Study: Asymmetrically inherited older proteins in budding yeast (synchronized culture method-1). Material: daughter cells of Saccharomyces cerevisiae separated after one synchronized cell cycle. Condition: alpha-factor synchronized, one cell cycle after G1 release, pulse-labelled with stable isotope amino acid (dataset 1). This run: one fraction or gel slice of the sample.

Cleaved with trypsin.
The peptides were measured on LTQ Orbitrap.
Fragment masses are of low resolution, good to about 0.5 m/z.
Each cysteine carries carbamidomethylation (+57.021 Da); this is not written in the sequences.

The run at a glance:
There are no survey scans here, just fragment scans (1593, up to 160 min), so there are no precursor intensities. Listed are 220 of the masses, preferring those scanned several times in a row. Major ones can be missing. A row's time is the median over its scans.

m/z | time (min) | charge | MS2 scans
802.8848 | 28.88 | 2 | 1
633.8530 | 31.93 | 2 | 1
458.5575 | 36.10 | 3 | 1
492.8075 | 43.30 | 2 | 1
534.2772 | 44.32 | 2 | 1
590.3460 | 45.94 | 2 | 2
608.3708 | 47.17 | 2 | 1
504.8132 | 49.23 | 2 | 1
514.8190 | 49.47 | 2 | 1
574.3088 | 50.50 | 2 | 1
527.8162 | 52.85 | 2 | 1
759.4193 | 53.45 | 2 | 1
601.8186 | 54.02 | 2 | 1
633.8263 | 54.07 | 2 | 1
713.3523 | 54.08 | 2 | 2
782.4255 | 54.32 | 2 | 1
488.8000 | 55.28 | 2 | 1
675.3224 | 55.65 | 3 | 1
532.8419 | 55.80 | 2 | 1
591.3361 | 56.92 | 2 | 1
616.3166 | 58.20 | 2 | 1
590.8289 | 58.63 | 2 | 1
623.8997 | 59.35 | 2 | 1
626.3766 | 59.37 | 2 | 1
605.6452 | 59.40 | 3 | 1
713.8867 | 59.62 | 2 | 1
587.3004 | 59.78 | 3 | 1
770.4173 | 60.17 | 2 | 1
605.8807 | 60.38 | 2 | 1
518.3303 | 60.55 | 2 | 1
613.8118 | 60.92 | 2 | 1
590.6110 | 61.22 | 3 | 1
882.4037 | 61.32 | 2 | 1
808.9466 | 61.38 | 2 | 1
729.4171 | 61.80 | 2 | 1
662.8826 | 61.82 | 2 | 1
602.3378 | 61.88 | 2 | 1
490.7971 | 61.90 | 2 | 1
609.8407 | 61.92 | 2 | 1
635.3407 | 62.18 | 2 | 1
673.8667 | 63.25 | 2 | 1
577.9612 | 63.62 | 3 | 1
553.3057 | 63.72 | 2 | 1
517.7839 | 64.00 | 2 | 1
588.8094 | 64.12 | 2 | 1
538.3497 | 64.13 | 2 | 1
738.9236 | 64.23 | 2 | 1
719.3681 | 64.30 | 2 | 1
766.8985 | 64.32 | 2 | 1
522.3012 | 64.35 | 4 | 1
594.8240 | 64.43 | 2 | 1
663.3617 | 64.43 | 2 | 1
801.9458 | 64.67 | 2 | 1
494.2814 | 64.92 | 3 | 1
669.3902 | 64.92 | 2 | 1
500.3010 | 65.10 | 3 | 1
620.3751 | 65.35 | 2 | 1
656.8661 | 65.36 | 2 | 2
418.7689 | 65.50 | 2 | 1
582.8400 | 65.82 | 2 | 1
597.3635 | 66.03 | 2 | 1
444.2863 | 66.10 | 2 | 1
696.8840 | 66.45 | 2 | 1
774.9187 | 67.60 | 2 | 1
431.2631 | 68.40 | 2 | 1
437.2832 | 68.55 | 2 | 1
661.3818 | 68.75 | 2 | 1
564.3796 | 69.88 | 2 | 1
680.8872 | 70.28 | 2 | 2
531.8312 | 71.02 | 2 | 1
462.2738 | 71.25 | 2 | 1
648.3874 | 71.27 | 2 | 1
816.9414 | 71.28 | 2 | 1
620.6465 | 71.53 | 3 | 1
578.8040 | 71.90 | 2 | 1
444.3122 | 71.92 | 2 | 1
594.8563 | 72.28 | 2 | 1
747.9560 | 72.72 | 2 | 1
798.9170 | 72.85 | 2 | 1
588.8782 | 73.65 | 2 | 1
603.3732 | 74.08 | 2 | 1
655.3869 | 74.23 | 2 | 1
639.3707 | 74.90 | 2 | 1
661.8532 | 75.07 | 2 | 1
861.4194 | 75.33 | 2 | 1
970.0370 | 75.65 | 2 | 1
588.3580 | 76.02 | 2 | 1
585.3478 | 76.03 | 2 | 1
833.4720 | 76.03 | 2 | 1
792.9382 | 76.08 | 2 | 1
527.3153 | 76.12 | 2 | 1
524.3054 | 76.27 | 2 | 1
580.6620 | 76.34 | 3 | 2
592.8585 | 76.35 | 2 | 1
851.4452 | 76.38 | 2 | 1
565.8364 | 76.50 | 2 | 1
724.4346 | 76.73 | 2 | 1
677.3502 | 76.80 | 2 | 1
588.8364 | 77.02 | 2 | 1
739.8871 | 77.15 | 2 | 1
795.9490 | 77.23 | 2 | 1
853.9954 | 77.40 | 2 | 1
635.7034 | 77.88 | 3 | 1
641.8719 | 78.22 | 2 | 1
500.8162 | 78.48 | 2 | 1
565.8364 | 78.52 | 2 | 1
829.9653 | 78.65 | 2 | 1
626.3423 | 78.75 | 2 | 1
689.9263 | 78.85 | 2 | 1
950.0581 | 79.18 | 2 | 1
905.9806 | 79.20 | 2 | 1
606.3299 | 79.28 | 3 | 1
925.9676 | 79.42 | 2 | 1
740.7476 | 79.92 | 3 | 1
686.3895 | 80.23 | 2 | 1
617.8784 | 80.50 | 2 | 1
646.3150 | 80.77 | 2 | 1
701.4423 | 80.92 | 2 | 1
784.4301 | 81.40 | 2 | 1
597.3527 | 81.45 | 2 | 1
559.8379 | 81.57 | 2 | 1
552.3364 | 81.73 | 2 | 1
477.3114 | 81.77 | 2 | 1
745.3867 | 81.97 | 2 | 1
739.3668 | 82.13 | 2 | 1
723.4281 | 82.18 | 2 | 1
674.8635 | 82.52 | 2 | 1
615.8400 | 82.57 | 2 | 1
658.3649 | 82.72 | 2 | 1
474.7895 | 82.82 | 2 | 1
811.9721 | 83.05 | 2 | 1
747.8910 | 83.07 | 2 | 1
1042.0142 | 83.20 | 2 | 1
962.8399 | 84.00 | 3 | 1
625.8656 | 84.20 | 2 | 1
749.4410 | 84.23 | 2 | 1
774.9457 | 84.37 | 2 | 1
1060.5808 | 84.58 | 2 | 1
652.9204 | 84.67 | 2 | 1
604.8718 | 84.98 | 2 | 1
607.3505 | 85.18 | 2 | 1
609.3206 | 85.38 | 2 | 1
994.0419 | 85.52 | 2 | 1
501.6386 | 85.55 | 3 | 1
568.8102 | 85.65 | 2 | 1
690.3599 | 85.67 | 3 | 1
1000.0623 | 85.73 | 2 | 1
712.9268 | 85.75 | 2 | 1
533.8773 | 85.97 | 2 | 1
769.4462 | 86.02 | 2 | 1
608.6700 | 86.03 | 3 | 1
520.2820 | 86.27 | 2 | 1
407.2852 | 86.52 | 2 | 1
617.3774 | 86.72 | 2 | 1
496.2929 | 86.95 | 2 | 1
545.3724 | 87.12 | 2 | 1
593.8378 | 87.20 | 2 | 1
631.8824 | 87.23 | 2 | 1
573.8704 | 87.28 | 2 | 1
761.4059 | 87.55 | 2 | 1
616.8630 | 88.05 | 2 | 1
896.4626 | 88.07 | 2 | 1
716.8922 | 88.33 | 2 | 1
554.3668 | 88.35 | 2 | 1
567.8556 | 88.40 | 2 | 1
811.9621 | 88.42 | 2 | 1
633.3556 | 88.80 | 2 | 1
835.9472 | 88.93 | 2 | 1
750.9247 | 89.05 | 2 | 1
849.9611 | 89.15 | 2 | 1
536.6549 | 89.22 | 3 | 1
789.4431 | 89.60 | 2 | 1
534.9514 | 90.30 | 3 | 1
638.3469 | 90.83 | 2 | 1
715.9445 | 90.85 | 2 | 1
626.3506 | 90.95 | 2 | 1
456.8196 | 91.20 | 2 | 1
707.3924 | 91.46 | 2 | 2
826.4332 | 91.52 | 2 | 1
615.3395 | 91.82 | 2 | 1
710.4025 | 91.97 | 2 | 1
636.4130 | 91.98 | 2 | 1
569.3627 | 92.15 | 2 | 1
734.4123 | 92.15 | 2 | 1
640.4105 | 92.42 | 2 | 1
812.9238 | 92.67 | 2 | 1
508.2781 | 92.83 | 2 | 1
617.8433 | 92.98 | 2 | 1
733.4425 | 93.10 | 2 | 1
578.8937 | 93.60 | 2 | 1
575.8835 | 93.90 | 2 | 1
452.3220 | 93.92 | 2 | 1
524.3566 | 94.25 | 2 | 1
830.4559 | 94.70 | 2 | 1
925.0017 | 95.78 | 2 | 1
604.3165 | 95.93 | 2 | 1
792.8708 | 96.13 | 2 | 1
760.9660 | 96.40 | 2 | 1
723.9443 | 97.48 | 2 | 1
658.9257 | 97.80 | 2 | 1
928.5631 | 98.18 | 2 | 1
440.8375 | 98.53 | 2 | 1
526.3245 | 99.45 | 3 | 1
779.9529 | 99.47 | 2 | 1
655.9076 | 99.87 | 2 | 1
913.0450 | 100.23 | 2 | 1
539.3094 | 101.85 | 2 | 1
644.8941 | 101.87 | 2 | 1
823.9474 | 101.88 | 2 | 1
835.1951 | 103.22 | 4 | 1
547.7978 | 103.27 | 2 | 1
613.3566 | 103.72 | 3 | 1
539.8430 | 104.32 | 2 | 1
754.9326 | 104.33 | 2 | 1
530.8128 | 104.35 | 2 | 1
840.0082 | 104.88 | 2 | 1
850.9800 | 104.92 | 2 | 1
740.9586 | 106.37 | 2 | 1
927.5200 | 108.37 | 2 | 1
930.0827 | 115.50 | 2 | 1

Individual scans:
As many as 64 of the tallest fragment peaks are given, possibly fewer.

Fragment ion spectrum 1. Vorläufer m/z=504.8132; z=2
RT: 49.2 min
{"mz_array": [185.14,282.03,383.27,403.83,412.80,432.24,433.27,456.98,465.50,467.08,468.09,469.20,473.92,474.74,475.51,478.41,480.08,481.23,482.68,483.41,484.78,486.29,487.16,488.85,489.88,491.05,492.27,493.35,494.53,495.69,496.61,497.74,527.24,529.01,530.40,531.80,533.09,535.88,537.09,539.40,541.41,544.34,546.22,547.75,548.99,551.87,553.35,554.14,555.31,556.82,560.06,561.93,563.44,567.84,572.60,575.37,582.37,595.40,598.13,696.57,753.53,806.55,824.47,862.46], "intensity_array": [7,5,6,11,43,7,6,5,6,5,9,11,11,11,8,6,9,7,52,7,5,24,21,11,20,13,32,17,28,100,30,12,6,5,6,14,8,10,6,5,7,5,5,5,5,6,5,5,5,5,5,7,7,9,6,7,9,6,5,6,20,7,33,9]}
Fragment assignments:
ion	m/z
y3+	383.27
y5+	595.40
y6+	696.57
y7+	753.53
y8+	824.47
y8++	412.80
b2+	185.14
b9+	862.46
y4-H2O+	478.41
y8-H2O+	806.55
precursor-H2O++	495.69
Interpretation: ALAGTVLVHK, 0.99
Protein: Dihydroxyacetone kinase 1 (DAK1, P54838)

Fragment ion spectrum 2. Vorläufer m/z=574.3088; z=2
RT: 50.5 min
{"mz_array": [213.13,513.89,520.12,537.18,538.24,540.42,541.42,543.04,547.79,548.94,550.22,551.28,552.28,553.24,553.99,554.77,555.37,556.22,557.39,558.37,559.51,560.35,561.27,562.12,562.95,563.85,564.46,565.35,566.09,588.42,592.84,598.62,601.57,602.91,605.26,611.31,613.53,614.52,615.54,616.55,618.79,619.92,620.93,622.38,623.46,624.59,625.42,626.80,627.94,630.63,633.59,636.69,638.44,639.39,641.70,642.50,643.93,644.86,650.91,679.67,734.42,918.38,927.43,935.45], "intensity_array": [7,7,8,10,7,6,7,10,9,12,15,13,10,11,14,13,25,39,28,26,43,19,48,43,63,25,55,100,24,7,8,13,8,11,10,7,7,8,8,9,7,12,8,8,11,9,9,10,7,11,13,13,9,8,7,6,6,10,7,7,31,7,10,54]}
Fragment assignments:
ion	m/z
y5+	550.22
y7+	734.42
y9+	935.45
b2+	213.13
y9-NH3+	918.38
b9-NH3+	927.43
precursor-H2O++	565.35
Interpretation: VISNPSFAQGK, 0.90
Protein: Deoxyribonuclease Tat-D (YBL055C, P34220)

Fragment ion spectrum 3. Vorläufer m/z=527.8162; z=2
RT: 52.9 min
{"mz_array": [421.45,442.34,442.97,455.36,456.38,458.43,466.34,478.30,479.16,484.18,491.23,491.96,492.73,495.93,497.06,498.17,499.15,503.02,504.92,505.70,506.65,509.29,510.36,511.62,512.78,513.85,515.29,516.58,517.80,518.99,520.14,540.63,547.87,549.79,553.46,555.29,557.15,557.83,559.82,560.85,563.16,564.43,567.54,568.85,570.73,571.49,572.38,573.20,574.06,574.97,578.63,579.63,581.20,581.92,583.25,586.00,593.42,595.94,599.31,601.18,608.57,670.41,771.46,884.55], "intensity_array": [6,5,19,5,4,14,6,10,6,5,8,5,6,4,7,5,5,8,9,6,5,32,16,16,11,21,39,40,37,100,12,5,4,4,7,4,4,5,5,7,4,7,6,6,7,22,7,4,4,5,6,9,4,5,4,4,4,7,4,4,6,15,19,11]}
Fragment assignments:
ion	m/z
y5+	571.49
y6+	670.41
y7+	771.46
y8+	884.55
y8++	442.97
y9++	478.30
b5-H2O+	466.34
precursor-H2O++	518.99
y5+ M+1	572.38
Interpretation: VALTVLSHSK, 0.99
Protein: Acetyl-CoA carboxylase (ACC1, Q00955)

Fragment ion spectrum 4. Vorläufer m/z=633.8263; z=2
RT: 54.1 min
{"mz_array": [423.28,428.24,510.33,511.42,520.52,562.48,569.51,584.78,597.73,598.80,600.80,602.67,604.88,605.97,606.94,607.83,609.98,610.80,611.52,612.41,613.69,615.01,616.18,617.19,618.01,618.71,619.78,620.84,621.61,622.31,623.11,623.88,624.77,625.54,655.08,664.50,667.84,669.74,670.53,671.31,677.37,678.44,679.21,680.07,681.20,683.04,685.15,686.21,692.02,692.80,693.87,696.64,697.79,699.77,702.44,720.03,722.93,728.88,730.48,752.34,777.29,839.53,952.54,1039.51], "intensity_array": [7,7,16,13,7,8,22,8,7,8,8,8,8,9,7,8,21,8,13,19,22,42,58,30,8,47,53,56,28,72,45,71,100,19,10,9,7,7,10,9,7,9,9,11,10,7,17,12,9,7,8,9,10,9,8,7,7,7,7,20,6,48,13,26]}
Fragment assignments:
ion	m/z
y3+	423.28
y4+	510.33
y6+	752.34
y7+	839.53
y8+	952.54
y9+	1039.51
y9++	520.52
b4+	428.24
b6-NH3+	612.41
precursor-H2O++	624.77
Interpretation: LNSLSNQSTFR, 0.99
Protein: Protein PAM1 (PAM1, P37304)

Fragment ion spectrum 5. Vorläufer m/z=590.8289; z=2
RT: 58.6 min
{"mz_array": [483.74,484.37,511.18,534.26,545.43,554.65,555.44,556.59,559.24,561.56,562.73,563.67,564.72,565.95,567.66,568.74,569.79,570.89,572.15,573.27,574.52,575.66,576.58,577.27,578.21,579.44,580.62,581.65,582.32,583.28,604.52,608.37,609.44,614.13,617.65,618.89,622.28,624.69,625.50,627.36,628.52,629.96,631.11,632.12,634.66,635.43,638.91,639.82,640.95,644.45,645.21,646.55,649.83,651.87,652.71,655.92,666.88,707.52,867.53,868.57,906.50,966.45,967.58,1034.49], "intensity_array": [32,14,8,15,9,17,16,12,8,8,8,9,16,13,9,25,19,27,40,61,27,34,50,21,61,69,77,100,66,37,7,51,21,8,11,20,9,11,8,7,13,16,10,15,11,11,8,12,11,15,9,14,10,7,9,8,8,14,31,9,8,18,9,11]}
Fragment assignments:
ion	m/z
y4+	511.18
y5+	608.37
y6+	707.52
y7+	867.53
y8+	966.45
y8++	483.74
b5+	573.27
b8+	906.50
b9+	1034.49
precursor-H2O++	581.65
y5+ M+1	609.44
y7+ M+1	868.57
y8+ M+1	967.58
Interpretation: ITVCVPHVQK, 0.99
Protein: Probable tubulin--tyrosine ligase PBY1 (PBY1, P38254)

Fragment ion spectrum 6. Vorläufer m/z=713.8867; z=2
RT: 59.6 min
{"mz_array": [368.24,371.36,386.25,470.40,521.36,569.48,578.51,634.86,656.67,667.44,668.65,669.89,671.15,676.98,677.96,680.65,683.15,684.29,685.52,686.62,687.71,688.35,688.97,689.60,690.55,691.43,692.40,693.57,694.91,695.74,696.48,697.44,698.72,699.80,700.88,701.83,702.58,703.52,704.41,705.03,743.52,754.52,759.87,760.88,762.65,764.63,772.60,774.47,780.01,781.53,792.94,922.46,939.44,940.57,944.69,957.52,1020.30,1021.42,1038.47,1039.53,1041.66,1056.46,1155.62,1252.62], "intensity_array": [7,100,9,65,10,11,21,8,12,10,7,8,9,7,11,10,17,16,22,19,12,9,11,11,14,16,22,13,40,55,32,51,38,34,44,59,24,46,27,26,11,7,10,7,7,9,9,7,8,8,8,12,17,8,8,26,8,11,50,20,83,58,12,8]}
Fragment assignments:
ion	m/z
y3+	371.36
y4+	470.40
y5+	569.48
y7+	743.52
y9+	944.69
y10+	1041.66
y10++	521.36
y11+	1155.62
y11++	578.51
y12++	634.86
y13++	685.52
b4+	386.25
b10+	957.52
b11+	1056.46
b13+	1252.62
b4-H2O+	368.24
b7-NH3+	667.44
b8-NH3+	754.52
b10-H2O+	939.44
precursor-H2O++	705.03
Interpretation: GTINPSNSSVVPVR, 0.99
Protein: Serine/threonine-protein kinase YPK1 (YPK1, P12688)

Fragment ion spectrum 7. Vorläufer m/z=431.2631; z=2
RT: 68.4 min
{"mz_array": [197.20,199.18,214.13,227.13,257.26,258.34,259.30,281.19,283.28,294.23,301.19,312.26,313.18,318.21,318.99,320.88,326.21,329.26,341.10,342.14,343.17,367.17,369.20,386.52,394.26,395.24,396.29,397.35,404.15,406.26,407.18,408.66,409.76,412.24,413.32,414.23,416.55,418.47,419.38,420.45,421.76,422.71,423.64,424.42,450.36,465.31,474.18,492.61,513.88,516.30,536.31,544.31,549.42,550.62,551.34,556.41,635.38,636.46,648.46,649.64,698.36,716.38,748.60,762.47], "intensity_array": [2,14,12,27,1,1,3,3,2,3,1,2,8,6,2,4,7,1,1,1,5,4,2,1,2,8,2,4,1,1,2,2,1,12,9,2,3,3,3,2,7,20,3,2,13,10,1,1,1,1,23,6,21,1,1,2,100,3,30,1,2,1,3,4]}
Fragment assignments:
ion	m/z
y3+	318.21
y4+	465.31
y5+	536.31
y6+	635.38
y7+	748.60
b2+	227.13
b3+	326.21
b4+	397.35
b5+	544.31
a2+	199.18
y6+ M+1	636.46
Interpretation: LLVAFGNK, 0.99
Protein: Ribonucleoside-diphosphate reductase small chain 1 (RNR2, P09938)

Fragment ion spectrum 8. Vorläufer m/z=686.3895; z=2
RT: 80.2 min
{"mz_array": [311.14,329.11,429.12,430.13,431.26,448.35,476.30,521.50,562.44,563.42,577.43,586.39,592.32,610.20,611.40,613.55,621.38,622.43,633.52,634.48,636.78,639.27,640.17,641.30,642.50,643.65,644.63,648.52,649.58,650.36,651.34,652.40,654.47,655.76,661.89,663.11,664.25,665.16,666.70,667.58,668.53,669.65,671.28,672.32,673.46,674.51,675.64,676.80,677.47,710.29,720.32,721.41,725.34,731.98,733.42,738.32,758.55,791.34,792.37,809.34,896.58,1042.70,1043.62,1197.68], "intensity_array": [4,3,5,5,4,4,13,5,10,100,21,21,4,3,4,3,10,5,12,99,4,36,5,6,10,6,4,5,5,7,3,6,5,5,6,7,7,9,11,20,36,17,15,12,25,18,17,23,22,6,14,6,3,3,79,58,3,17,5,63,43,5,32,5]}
Fragment assignments:
ion	m/z
y5+	563.42
y6+	634.48
y7+	733.42
y8+	896.58
y9+	1043.62
y10++	586.39
b3+	329.11
b4+	476.30
b5+	639.27
b6+	738.32
b7+	809.34
y10-H2O++	577.43
b3-H2O+	311.14
b5-H2O+	621.38
b6-H2O+	720.32
b7-H2O+	791.34
a5+	611.40
precursor-H2O++	677.47
b5+ M+1	640.17
Interpretation: VTQFYVAPTALR(+6.02), 0.99
Protein: Acetyl-coenzyme A synthetase 1 (ACS1, Q01574)

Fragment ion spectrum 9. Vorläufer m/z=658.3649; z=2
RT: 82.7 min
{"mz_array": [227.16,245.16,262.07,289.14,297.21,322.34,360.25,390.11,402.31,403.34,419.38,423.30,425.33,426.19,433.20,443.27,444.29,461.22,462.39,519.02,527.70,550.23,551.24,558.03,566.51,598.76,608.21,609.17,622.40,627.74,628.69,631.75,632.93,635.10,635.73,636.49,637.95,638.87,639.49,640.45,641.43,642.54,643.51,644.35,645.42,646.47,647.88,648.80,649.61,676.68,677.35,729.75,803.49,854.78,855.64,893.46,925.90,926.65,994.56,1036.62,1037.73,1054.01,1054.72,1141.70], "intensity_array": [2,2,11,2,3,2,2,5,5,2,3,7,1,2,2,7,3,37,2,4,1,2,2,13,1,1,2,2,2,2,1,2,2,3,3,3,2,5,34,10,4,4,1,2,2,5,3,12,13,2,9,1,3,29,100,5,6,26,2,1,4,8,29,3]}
Fragment assignments:
ion	m/z
y2+	262.07
y4+	461.22
b6+	642.54
b8+	855.64
b9+	926.65
b10+	1054.72
y4-H2O+	443.27
b10-NH3+	1037.73
a11+	1141.70
precursor-H2O++	649.61
y4+ M+1	462.39
b6+ M+1	643.51
Interpretation: IIAENTNVAKDK, 0.65
Protein: Polyamine N-acetyltransferase 1 (PAA1, Q12447), if the peptide is right

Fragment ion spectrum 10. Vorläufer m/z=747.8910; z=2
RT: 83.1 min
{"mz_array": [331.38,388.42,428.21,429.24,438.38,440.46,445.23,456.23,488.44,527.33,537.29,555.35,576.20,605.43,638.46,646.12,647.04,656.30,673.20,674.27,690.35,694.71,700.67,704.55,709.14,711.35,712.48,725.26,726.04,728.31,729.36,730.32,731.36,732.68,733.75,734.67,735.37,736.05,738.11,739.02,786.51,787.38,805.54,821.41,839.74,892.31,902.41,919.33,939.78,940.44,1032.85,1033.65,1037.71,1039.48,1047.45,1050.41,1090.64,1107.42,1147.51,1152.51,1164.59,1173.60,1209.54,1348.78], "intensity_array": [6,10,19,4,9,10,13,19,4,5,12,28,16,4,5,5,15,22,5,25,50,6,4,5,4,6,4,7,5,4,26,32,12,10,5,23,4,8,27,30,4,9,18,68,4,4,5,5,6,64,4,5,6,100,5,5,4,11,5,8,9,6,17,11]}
Fragment assignments:
ion	m/z
y9+	940.44
y10+	1039.48
y11+	1152.51
y12+	1209.54
y12++	605.43
y13++	656.30
y14++	704.55
b5+	456.23
b6+	555.35
y13-H2O++	647.04
b6-H2O+	537.29
a5+	428.21
a6+	527.33
precursor-H2O++	739.02
Interpretation: SPTGIVLMNMGGPSK(+6.02), 0.50
Protein: Ferrochelatase, mitochondrial (HEM15, P16622), if the peptide is right

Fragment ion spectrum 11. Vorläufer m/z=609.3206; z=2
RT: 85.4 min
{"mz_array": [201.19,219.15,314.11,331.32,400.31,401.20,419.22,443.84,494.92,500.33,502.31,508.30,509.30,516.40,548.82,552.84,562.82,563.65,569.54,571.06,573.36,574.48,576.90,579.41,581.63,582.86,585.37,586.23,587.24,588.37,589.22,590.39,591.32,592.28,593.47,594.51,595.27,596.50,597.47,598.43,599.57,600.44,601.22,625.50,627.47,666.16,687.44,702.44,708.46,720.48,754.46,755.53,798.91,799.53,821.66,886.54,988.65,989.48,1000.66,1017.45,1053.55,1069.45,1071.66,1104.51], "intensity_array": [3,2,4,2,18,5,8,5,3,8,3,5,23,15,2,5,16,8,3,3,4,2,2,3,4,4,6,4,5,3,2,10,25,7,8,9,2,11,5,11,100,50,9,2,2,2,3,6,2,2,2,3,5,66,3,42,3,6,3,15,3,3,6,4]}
Fragment assignments:
ion	m/z
y3+	331.32
y5+	516.40
y7+	799.53
y7++	400.31
y8+	886.54
y8++	443.84
y9+	1017.45
y9++	509.30
y10++	552.84
b4+	419.22
b10+	1071.66
b10-H2O+	1053.55
Interpretation: LSMSPWGQLAK, 0.99
Protein: Large ribosomal subunit protein uL2m (RML2, P32611)

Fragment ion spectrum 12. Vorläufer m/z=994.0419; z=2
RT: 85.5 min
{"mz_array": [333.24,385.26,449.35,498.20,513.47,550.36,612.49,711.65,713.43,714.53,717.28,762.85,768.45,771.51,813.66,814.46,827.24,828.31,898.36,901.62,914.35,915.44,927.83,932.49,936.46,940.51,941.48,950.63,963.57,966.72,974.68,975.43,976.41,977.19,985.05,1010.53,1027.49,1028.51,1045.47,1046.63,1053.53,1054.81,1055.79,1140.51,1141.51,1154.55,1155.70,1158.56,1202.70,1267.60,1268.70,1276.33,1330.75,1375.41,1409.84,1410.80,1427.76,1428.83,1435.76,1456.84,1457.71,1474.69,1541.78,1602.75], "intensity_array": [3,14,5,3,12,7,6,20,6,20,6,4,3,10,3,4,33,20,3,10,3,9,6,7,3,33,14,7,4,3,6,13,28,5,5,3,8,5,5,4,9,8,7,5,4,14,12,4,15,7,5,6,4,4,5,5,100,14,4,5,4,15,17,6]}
Fragment assignments:
ion	m/z
y3+	385.26
y4+	513.47
y5+	612.49
y6+	711.65
y10+	1202.70
y11+	1330.75
y12+	1427.76
y12++	714.53
y13+	1541.78
y13++	771.51
y15++	901.62
b3+	333.24
b8+	932.49
b13+	1474.69
b14+	1602.75
y12-H2O+	1409.84
y12-NH3+	1410.80
b7-NH3+	768.45
b8-NH3+	915.44
b13-H2O+	1456.84
precursor-H2O++	985.05
y12+ M+1	1428.83
Interpretation: GQFLNPQFQTDVVKPLR, 0.99
Protein: Translation initiation factor RLI1 (RLI1, Q03195)

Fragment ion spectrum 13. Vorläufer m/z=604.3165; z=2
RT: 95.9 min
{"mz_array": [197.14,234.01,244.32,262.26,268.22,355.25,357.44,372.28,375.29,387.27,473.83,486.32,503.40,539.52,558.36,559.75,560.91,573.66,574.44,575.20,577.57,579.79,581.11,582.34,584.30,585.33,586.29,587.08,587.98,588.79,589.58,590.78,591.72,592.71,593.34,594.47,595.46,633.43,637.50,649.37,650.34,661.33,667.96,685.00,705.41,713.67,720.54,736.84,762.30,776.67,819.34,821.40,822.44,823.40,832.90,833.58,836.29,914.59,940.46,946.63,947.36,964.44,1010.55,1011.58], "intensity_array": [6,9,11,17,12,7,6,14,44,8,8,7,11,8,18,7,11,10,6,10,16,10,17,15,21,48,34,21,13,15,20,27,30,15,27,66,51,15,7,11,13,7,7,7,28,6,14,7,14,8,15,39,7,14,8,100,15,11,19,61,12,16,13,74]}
Fragment assignments:
ion	m/z
y2+	244.32
y3+	372.28
y4+	558.36
y5+	705.41
y6+	776.67
y7+	833.58
y8+	946.63
y8++	473.83
b2+	262.26
b3+	375.29
b5+	503.40
b6+	650.34
b7+	836.29
b8+	964.44
y3-NH3+	355.25
b3-H2O+	357.44
b5-NH3+	486.32
b6-NH3+	633.43
Interpretation: NFIGAFWQPK, 0.99
Protein: Pentafunctional AROM polypeptide (ARO1, P08566)

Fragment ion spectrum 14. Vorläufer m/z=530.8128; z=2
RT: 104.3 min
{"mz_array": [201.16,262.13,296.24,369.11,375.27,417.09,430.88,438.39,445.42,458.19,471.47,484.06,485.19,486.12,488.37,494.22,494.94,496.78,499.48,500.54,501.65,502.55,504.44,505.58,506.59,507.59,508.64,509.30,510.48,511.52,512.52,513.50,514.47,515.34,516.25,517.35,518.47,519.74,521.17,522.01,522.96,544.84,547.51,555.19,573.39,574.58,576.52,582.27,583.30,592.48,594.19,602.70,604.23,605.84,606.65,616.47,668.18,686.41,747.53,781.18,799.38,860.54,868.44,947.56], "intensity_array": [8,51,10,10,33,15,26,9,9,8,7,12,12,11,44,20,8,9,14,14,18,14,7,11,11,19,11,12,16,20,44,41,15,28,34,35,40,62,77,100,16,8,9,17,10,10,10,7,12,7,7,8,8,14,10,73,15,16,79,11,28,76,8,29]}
Fragment assignments:
ion	m/z
y2+	262.13
y3+	375.27
y4+	488.37
y5+	616.47
y6+	747.53
y7+	860.54
y7++	430.88
y8+	947.56
b2+	201.16
b4+	445.42
b5+	573.39
b6+	686.41
b7+	799.38
y4-NH3+	471.47
b3-H2O+	296.24
b8-H2O+	868.44
precursor-H2O++	522.01
Interpretation: ISLMQLLSR, 0.99
Protein: Protein SDA1 (SDA1, P53313)

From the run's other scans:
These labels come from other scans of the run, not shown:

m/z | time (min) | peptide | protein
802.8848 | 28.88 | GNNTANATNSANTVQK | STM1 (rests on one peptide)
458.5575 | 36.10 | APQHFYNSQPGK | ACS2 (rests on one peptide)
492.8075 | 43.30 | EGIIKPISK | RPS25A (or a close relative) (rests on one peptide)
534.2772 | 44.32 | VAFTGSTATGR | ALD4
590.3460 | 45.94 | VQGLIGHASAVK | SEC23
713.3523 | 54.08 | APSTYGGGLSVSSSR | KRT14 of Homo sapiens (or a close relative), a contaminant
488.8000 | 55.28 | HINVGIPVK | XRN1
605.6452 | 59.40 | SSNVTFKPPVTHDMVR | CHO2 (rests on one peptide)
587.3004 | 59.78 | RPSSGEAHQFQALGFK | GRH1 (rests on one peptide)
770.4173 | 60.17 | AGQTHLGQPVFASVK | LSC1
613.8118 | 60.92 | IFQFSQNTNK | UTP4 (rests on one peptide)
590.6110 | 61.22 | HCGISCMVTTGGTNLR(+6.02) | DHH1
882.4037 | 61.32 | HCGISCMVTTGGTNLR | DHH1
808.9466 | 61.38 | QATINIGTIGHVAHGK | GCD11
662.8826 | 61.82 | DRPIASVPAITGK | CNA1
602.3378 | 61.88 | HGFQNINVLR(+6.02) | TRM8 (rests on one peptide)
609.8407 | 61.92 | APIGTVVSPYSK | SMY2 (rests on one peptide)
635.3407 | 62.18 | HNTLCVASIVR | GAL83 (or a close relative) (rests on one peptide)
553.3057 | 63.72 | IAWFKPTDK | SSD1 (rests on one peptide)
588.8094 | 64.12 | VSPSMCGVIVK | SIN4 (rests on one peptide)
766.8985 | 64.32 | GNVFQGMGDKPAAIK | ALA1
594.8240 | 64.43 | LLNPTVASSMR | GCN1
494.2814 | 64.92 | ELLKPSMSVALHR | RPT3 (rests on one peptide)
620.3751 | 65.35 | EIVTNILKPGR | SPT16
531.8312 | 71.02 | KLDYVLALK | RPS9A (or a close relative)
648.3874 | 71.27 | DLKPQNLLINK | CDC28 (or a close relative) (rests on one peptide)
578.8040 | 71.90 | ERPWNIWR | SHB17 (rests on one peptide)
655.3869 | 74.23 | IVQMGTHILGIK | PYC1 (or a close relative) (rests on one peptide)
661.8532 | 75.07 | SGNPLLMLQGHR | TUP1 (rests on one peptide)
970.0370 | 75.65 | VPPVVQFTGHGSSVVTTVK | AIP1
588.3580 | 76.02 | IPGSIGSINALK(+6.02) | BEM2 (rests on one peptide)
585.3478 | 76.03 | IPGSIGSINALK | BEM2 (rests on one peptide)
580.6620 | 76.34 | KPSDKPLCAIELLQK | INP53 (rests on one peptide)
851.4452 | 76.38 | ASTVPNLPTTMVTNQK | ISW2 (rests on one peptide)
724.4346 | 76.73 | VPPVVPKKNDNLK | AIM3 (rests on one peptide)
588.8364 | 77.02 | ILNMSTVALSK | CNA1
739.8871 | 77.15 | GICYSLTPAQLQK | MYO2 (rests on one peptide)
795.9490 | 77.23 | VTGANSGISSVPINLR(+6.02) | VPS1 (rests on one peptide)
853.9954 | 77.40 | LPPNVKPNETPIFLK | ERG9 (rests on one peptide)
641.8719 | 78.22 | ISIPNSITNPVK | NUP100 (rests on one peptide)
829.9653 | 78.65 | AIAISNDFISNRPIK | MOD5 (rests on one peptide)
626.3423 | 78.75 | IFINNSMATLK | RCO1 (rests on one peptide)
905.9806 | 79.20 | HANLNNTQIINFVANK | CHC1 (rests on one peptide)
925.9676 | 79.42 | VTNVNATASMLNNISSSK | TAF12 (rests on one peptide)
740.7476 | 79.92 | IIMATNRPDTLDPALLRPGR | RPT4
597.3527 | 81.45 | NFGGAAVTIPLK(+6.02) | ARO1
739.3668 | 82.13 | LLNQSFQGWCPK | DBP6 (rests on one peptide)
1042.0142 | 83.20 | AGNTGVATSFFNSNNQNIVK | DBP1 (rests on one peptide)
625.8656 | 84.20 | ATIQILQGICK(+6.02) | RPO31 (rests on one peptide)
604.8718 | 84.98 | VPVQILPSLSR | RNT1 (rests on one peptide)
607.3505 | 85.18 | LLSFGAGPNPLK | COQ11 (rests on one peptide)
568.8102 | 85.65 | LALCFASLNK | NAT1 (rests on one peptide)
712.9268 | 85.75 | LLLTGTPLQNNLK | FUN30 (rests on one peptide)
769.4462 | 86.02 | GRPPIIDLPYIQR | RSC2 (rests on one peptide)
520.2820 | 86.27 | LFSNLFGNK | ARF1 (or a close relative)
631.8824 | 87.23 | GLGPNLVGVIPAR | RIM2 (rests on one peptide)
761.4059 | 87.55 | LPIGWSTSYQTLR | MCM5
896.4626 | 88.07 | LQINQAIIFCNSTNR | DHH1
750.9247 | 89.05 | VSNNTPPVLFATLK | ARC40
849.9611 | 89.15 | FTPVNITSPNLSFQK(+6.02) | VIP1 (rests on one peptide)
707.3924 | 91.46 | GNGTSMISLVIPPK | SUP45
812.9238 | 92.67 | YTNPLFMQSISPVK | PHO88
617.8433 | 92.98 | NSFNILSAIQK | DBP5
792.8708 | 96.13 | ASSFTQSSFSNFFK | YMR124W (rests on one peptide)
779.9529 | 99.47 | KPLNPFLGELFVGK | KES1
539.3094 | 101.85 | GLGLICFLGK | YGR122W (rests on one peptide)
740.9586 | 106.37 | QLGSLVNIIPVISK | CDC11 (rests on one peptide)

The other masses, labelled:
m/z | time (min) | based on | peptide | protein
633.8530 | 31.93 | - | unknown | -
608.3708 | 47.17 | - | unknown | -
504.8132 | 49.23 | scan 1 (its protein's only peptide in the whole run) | ALAGTVLVHK | DAK1 (rests on one peptide)
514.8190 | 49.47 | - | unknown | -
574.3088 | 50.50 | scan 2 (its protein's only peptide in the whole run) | VISNPSFAQGK | YBL055C (rests on one peptide)
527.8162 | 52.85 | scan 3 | VALTVLSHSK | ACC1
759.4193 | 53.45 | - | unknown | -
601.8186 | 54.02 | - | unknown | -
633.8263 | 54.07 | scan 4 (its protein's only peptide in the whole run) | LNSLSNQSTFR | PAM1 (rests on one peptide)
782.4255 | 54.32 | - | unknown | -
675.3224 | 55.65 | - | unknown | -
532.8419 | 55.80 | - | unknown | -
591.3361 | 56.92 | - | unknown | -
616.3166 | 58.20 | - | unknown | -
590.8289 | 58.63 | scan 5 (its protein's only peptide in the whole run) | ITVCVPHVQK | PBY1 (rests on one peptide)
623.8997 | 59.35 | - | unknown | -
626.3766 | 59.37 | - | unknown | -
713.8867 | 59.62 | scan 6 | GTINPSNSSVVPVR | YPK1
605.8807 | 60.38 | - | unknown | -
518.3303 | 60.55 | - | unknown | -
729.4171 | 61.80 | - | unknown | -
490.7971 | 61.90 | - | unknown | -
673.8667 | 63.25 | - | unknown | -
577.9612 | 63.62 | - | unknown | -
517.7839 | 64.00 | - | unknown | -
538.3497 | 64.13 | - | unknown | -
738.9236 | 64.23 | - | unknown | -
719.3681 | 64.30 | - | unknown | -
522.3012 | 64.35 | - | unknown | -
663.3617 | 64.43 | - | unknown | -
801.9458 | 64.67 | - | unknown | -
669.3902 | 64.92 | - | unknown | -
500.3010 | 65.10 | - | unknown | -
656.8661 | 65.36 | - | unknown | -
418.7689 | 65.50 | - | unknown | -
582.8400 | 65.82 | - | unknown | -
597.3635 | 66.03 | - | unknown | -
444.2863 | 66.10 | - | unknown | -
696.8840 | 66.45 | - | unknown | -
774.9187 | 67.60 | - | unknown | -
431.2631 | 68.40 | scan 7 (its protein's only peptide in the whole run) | LLVAFGNK | RNR2 (rests on one peptide)
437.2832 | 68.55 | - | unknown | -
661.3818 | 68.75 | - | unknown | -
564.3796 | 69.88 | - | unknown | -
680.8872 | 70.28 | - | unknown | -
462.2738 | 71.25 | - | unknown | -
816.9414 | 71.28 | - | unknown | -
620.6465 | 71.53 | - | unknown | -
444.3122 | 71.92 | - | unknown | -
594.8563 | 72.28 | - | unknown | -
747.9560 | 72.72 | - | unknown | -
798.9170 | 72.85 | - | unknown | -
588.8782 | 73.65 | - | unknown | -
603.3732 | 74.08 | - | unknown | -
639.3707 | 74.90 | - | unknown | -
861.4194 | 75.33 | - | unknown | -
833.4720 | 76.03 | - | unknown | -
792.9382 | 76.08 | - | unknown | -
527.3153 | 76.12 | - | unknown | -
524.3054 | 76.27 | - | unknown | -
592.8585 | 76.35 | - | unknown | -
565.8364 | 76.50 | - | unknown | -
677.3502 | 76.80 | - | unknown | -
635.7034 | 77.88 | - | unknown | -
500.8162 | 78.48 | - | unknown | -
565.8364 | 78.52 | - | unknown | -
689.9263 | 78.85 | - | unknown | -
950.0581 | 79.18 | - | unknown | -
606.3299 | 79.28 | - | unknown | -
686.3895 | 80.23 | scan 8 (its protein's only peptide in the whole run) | VTQFYVAPTALR(+6.02) | ACS1 (rests on one peptide)
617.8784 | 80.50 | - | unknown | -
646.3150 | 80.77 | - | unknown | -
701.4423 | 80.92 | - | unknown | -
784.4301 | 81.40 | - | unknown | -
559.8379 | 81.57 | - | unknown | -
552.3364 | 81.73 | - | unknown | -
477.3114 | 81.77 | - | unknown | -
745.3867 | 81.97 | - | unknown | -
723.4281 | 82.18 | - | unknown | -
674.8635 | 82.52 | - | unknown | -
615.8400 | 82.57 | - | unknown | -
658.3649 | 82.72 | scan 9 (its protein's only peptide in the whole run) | IIAENTNVAKDK (uncertain) | PAA1, if the peptide is right (rests on one peptide)
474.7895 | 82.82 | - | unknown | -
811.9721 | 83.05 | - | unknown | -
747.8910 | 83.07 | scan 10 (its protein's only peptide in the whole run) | SPTGIVLMNMGGPSK(+6.02) (only a guess) | HEM15, if the peptide is right (rests on one peptide)
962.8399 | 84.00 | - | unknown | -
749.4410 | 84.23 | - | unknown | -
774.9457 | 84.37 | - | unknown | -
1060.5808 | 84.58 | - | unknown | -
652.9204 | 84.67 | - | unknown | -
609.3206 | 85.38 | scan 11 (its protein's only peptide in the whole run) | LSMSPWGQLAK | RML2 (rests on one peptide)
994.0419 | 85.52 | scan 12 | GQFLNPQFQTDVVKPLR | RLI1
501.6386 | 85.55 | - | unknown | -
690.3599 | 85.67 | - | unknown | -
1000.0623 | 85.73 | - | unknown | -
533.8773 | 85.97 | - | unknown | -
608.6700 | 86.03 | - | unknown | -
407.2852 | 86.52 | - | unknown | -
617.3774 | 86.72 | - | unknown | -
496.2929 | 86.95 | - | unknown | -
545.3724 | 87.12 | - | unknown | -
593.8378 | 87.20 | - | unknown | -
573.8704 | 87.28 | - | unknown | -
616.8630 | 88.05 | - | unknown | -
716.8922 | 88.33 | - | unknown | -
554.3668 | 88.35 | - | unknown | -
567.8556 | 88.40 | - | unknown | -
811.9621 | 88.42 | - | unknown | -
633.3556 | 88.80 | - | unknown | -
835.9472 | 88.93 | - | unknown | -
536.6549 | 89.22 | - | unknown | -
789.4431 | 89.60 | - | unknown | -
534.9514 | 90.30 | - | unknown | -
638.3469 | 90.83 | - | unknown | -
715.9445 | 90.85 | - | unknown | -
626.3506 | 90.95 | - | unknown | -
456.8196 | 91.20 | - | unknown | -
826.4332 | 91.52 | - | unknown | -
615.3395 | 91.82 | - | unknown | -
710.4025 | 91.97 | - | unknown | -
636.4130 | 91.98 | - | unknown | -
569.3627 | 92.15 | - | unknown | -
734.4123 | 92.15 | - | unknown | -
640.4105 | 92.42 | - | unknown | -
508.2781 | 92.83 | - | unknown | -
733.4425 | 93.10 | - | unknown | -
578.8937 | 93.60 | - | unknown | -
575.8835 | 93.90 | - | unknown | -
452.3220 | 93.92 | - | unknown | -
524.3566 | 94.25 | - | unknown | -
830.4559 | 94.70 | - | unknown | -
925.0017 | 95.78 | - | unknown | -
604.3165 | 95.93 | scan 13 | NFIGAFWQPK | ARO1
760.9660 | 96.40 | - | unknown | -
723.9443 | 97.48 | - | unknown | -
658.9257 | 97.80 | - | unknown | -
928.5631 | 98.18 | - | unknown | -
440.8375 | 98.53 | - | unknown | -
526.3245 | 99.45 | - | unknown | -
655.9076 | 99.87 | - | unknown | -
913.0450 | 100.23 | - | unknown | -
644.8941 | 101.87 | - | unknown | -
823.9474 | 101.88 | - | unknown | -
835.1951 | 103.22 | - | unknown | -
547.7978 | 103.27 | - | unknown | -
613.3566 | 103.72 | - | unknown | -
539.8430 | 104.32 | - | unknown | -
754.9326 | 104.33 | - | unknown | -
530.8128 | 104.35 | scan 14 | ISLMQLLSR | SDA1
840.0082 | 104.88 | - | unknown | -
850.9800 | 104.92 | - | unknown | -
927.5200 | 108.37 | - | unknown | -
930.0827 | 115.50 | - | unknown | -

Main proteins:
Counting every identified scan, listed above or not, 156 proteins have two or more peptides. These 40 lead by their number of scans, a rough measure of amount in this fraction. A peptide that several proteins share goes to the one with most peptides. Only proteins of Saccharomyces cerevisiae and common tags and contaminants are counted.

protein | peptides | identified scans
Glyceraldehyde-3-phosphate dehydrogenase 3 (TDH3, P00359) (or a close relative) | 2 | 48
Enolase 2 (ENO2, P00925) | 3 | 17
Fatty acid synthase subunit beta (FAS1, P07149) | 7 | 10
Acetyl-CoA carboxylase (ACC1, Q00955) | 8 | 9
Fatty acid synthase subunit alpha (FAS2, P19097) | 7 | 8
Pyruvate kinase 1 (CDC19, P00549) | 3 | 7
Putative proline--tRNA ligase YHR020W (YHR020W, P38708) | 5 | 6
5-methyltetrahydropteroyltriglutamate--homocysteine methyltransferase (MET6, P05694) | 5 | 6
Small ribosomal subunit protein uS17A (RPS11A, P0CX47) | 4 | 6
Large ribosomal subunit protein uL4A (RPL4A, P10664) | 3 | 6
Large ribosomal subunit protein eL24A (RPL24A, P04449) (or a close relative) | 2 | 6
Polyadenylate-binding protein, cytoplasmic and nuclear (PAB1, P04147) | 2 | 6
eIF-2-alpha kinase activator GCN1 (GCN1, P33892) | 5 | 5
Multifunctional protein URA2 (URA2, P07259) | 5 | 5
Cell division control protein 48 (CDC48, P25694) | 5 | 5
ATP-dependent RNA helicase DBP5 (DBP5, P20449) | 4 | 5
ATP-dependent RNA helicase DHH1 (DHH1, P39517) | 3 | 5
Small ribosomal subunit protein uS15 (RPS13, P05756) | 3 | 5
Small ribosomal subunit protein eS17B (RPS17B, P14127) (or a close relative) | 3 | 5
Large ribosomal subunit protein uL11A (RPL12A, P0CX53) | 3 | 5
Small ribosomal subunit protein uS13A (RPS18A, P0CX55) | 3 | 5
Import motor subunit, mitochondrial (SSC1, P0CS90) | 2 | 5
Protein SCP160 (SCP160, P06105) | 4 | 4
Keratin, type II cytoskeletal 1 (KRT1, P04264, Homo sapiens), a common contaminant | 4 | 4
Oxysterol-binding protein homolog 4 (KES1, P35844) | 3 | 4
Nucleolar protein 56 (NOP56, Q12460) | 3 | 4
Glycine--tRNA ligase 1, mitochondrial (GRS1, P38088) | 3 | 4
Protein transport protein SEC23 (SEC23, P15303) | 3 | 4
Non-selective voltage-gated ion channel 1 (POR1, P04840) | 3 | 4
ATP-dependent RNA helicase DED1 (DED1, P06634) | 3 | 4
Translation initiation factor RLI1 (RLI1, Q03195) | 3 | 4
Magnesium-activated aldehyde dehydrogenase, cytosolic (ALD6, P54115) | 3 | 4
Keratin, type I cytoskeletal 14 (KRT14, P02533, Homo sapiens), a common contaminant | 3 | 4
Eukaryotic translation initiation factor 3 subunit A (RPG1, P38249) | 3 | 3
Pentafunctional AROM polypeptide (ARO1, P08566) | 3 | 3
Nucleoporin NSP1 (NSP1, P14907) | 3 | 3
ATP-dependent 6-phosphofructokinase subunit alpha (PFK1, P16861) | 3 | 3
FACT complex subunit SPT16 (SPT16, P32558) | 3 | 3
T-complex protein 1 subunit theta (CCT8, P47079) | 3 | 3
Mitochondrial phosphate carrier protein (MIR1, P23641) | 3 | 3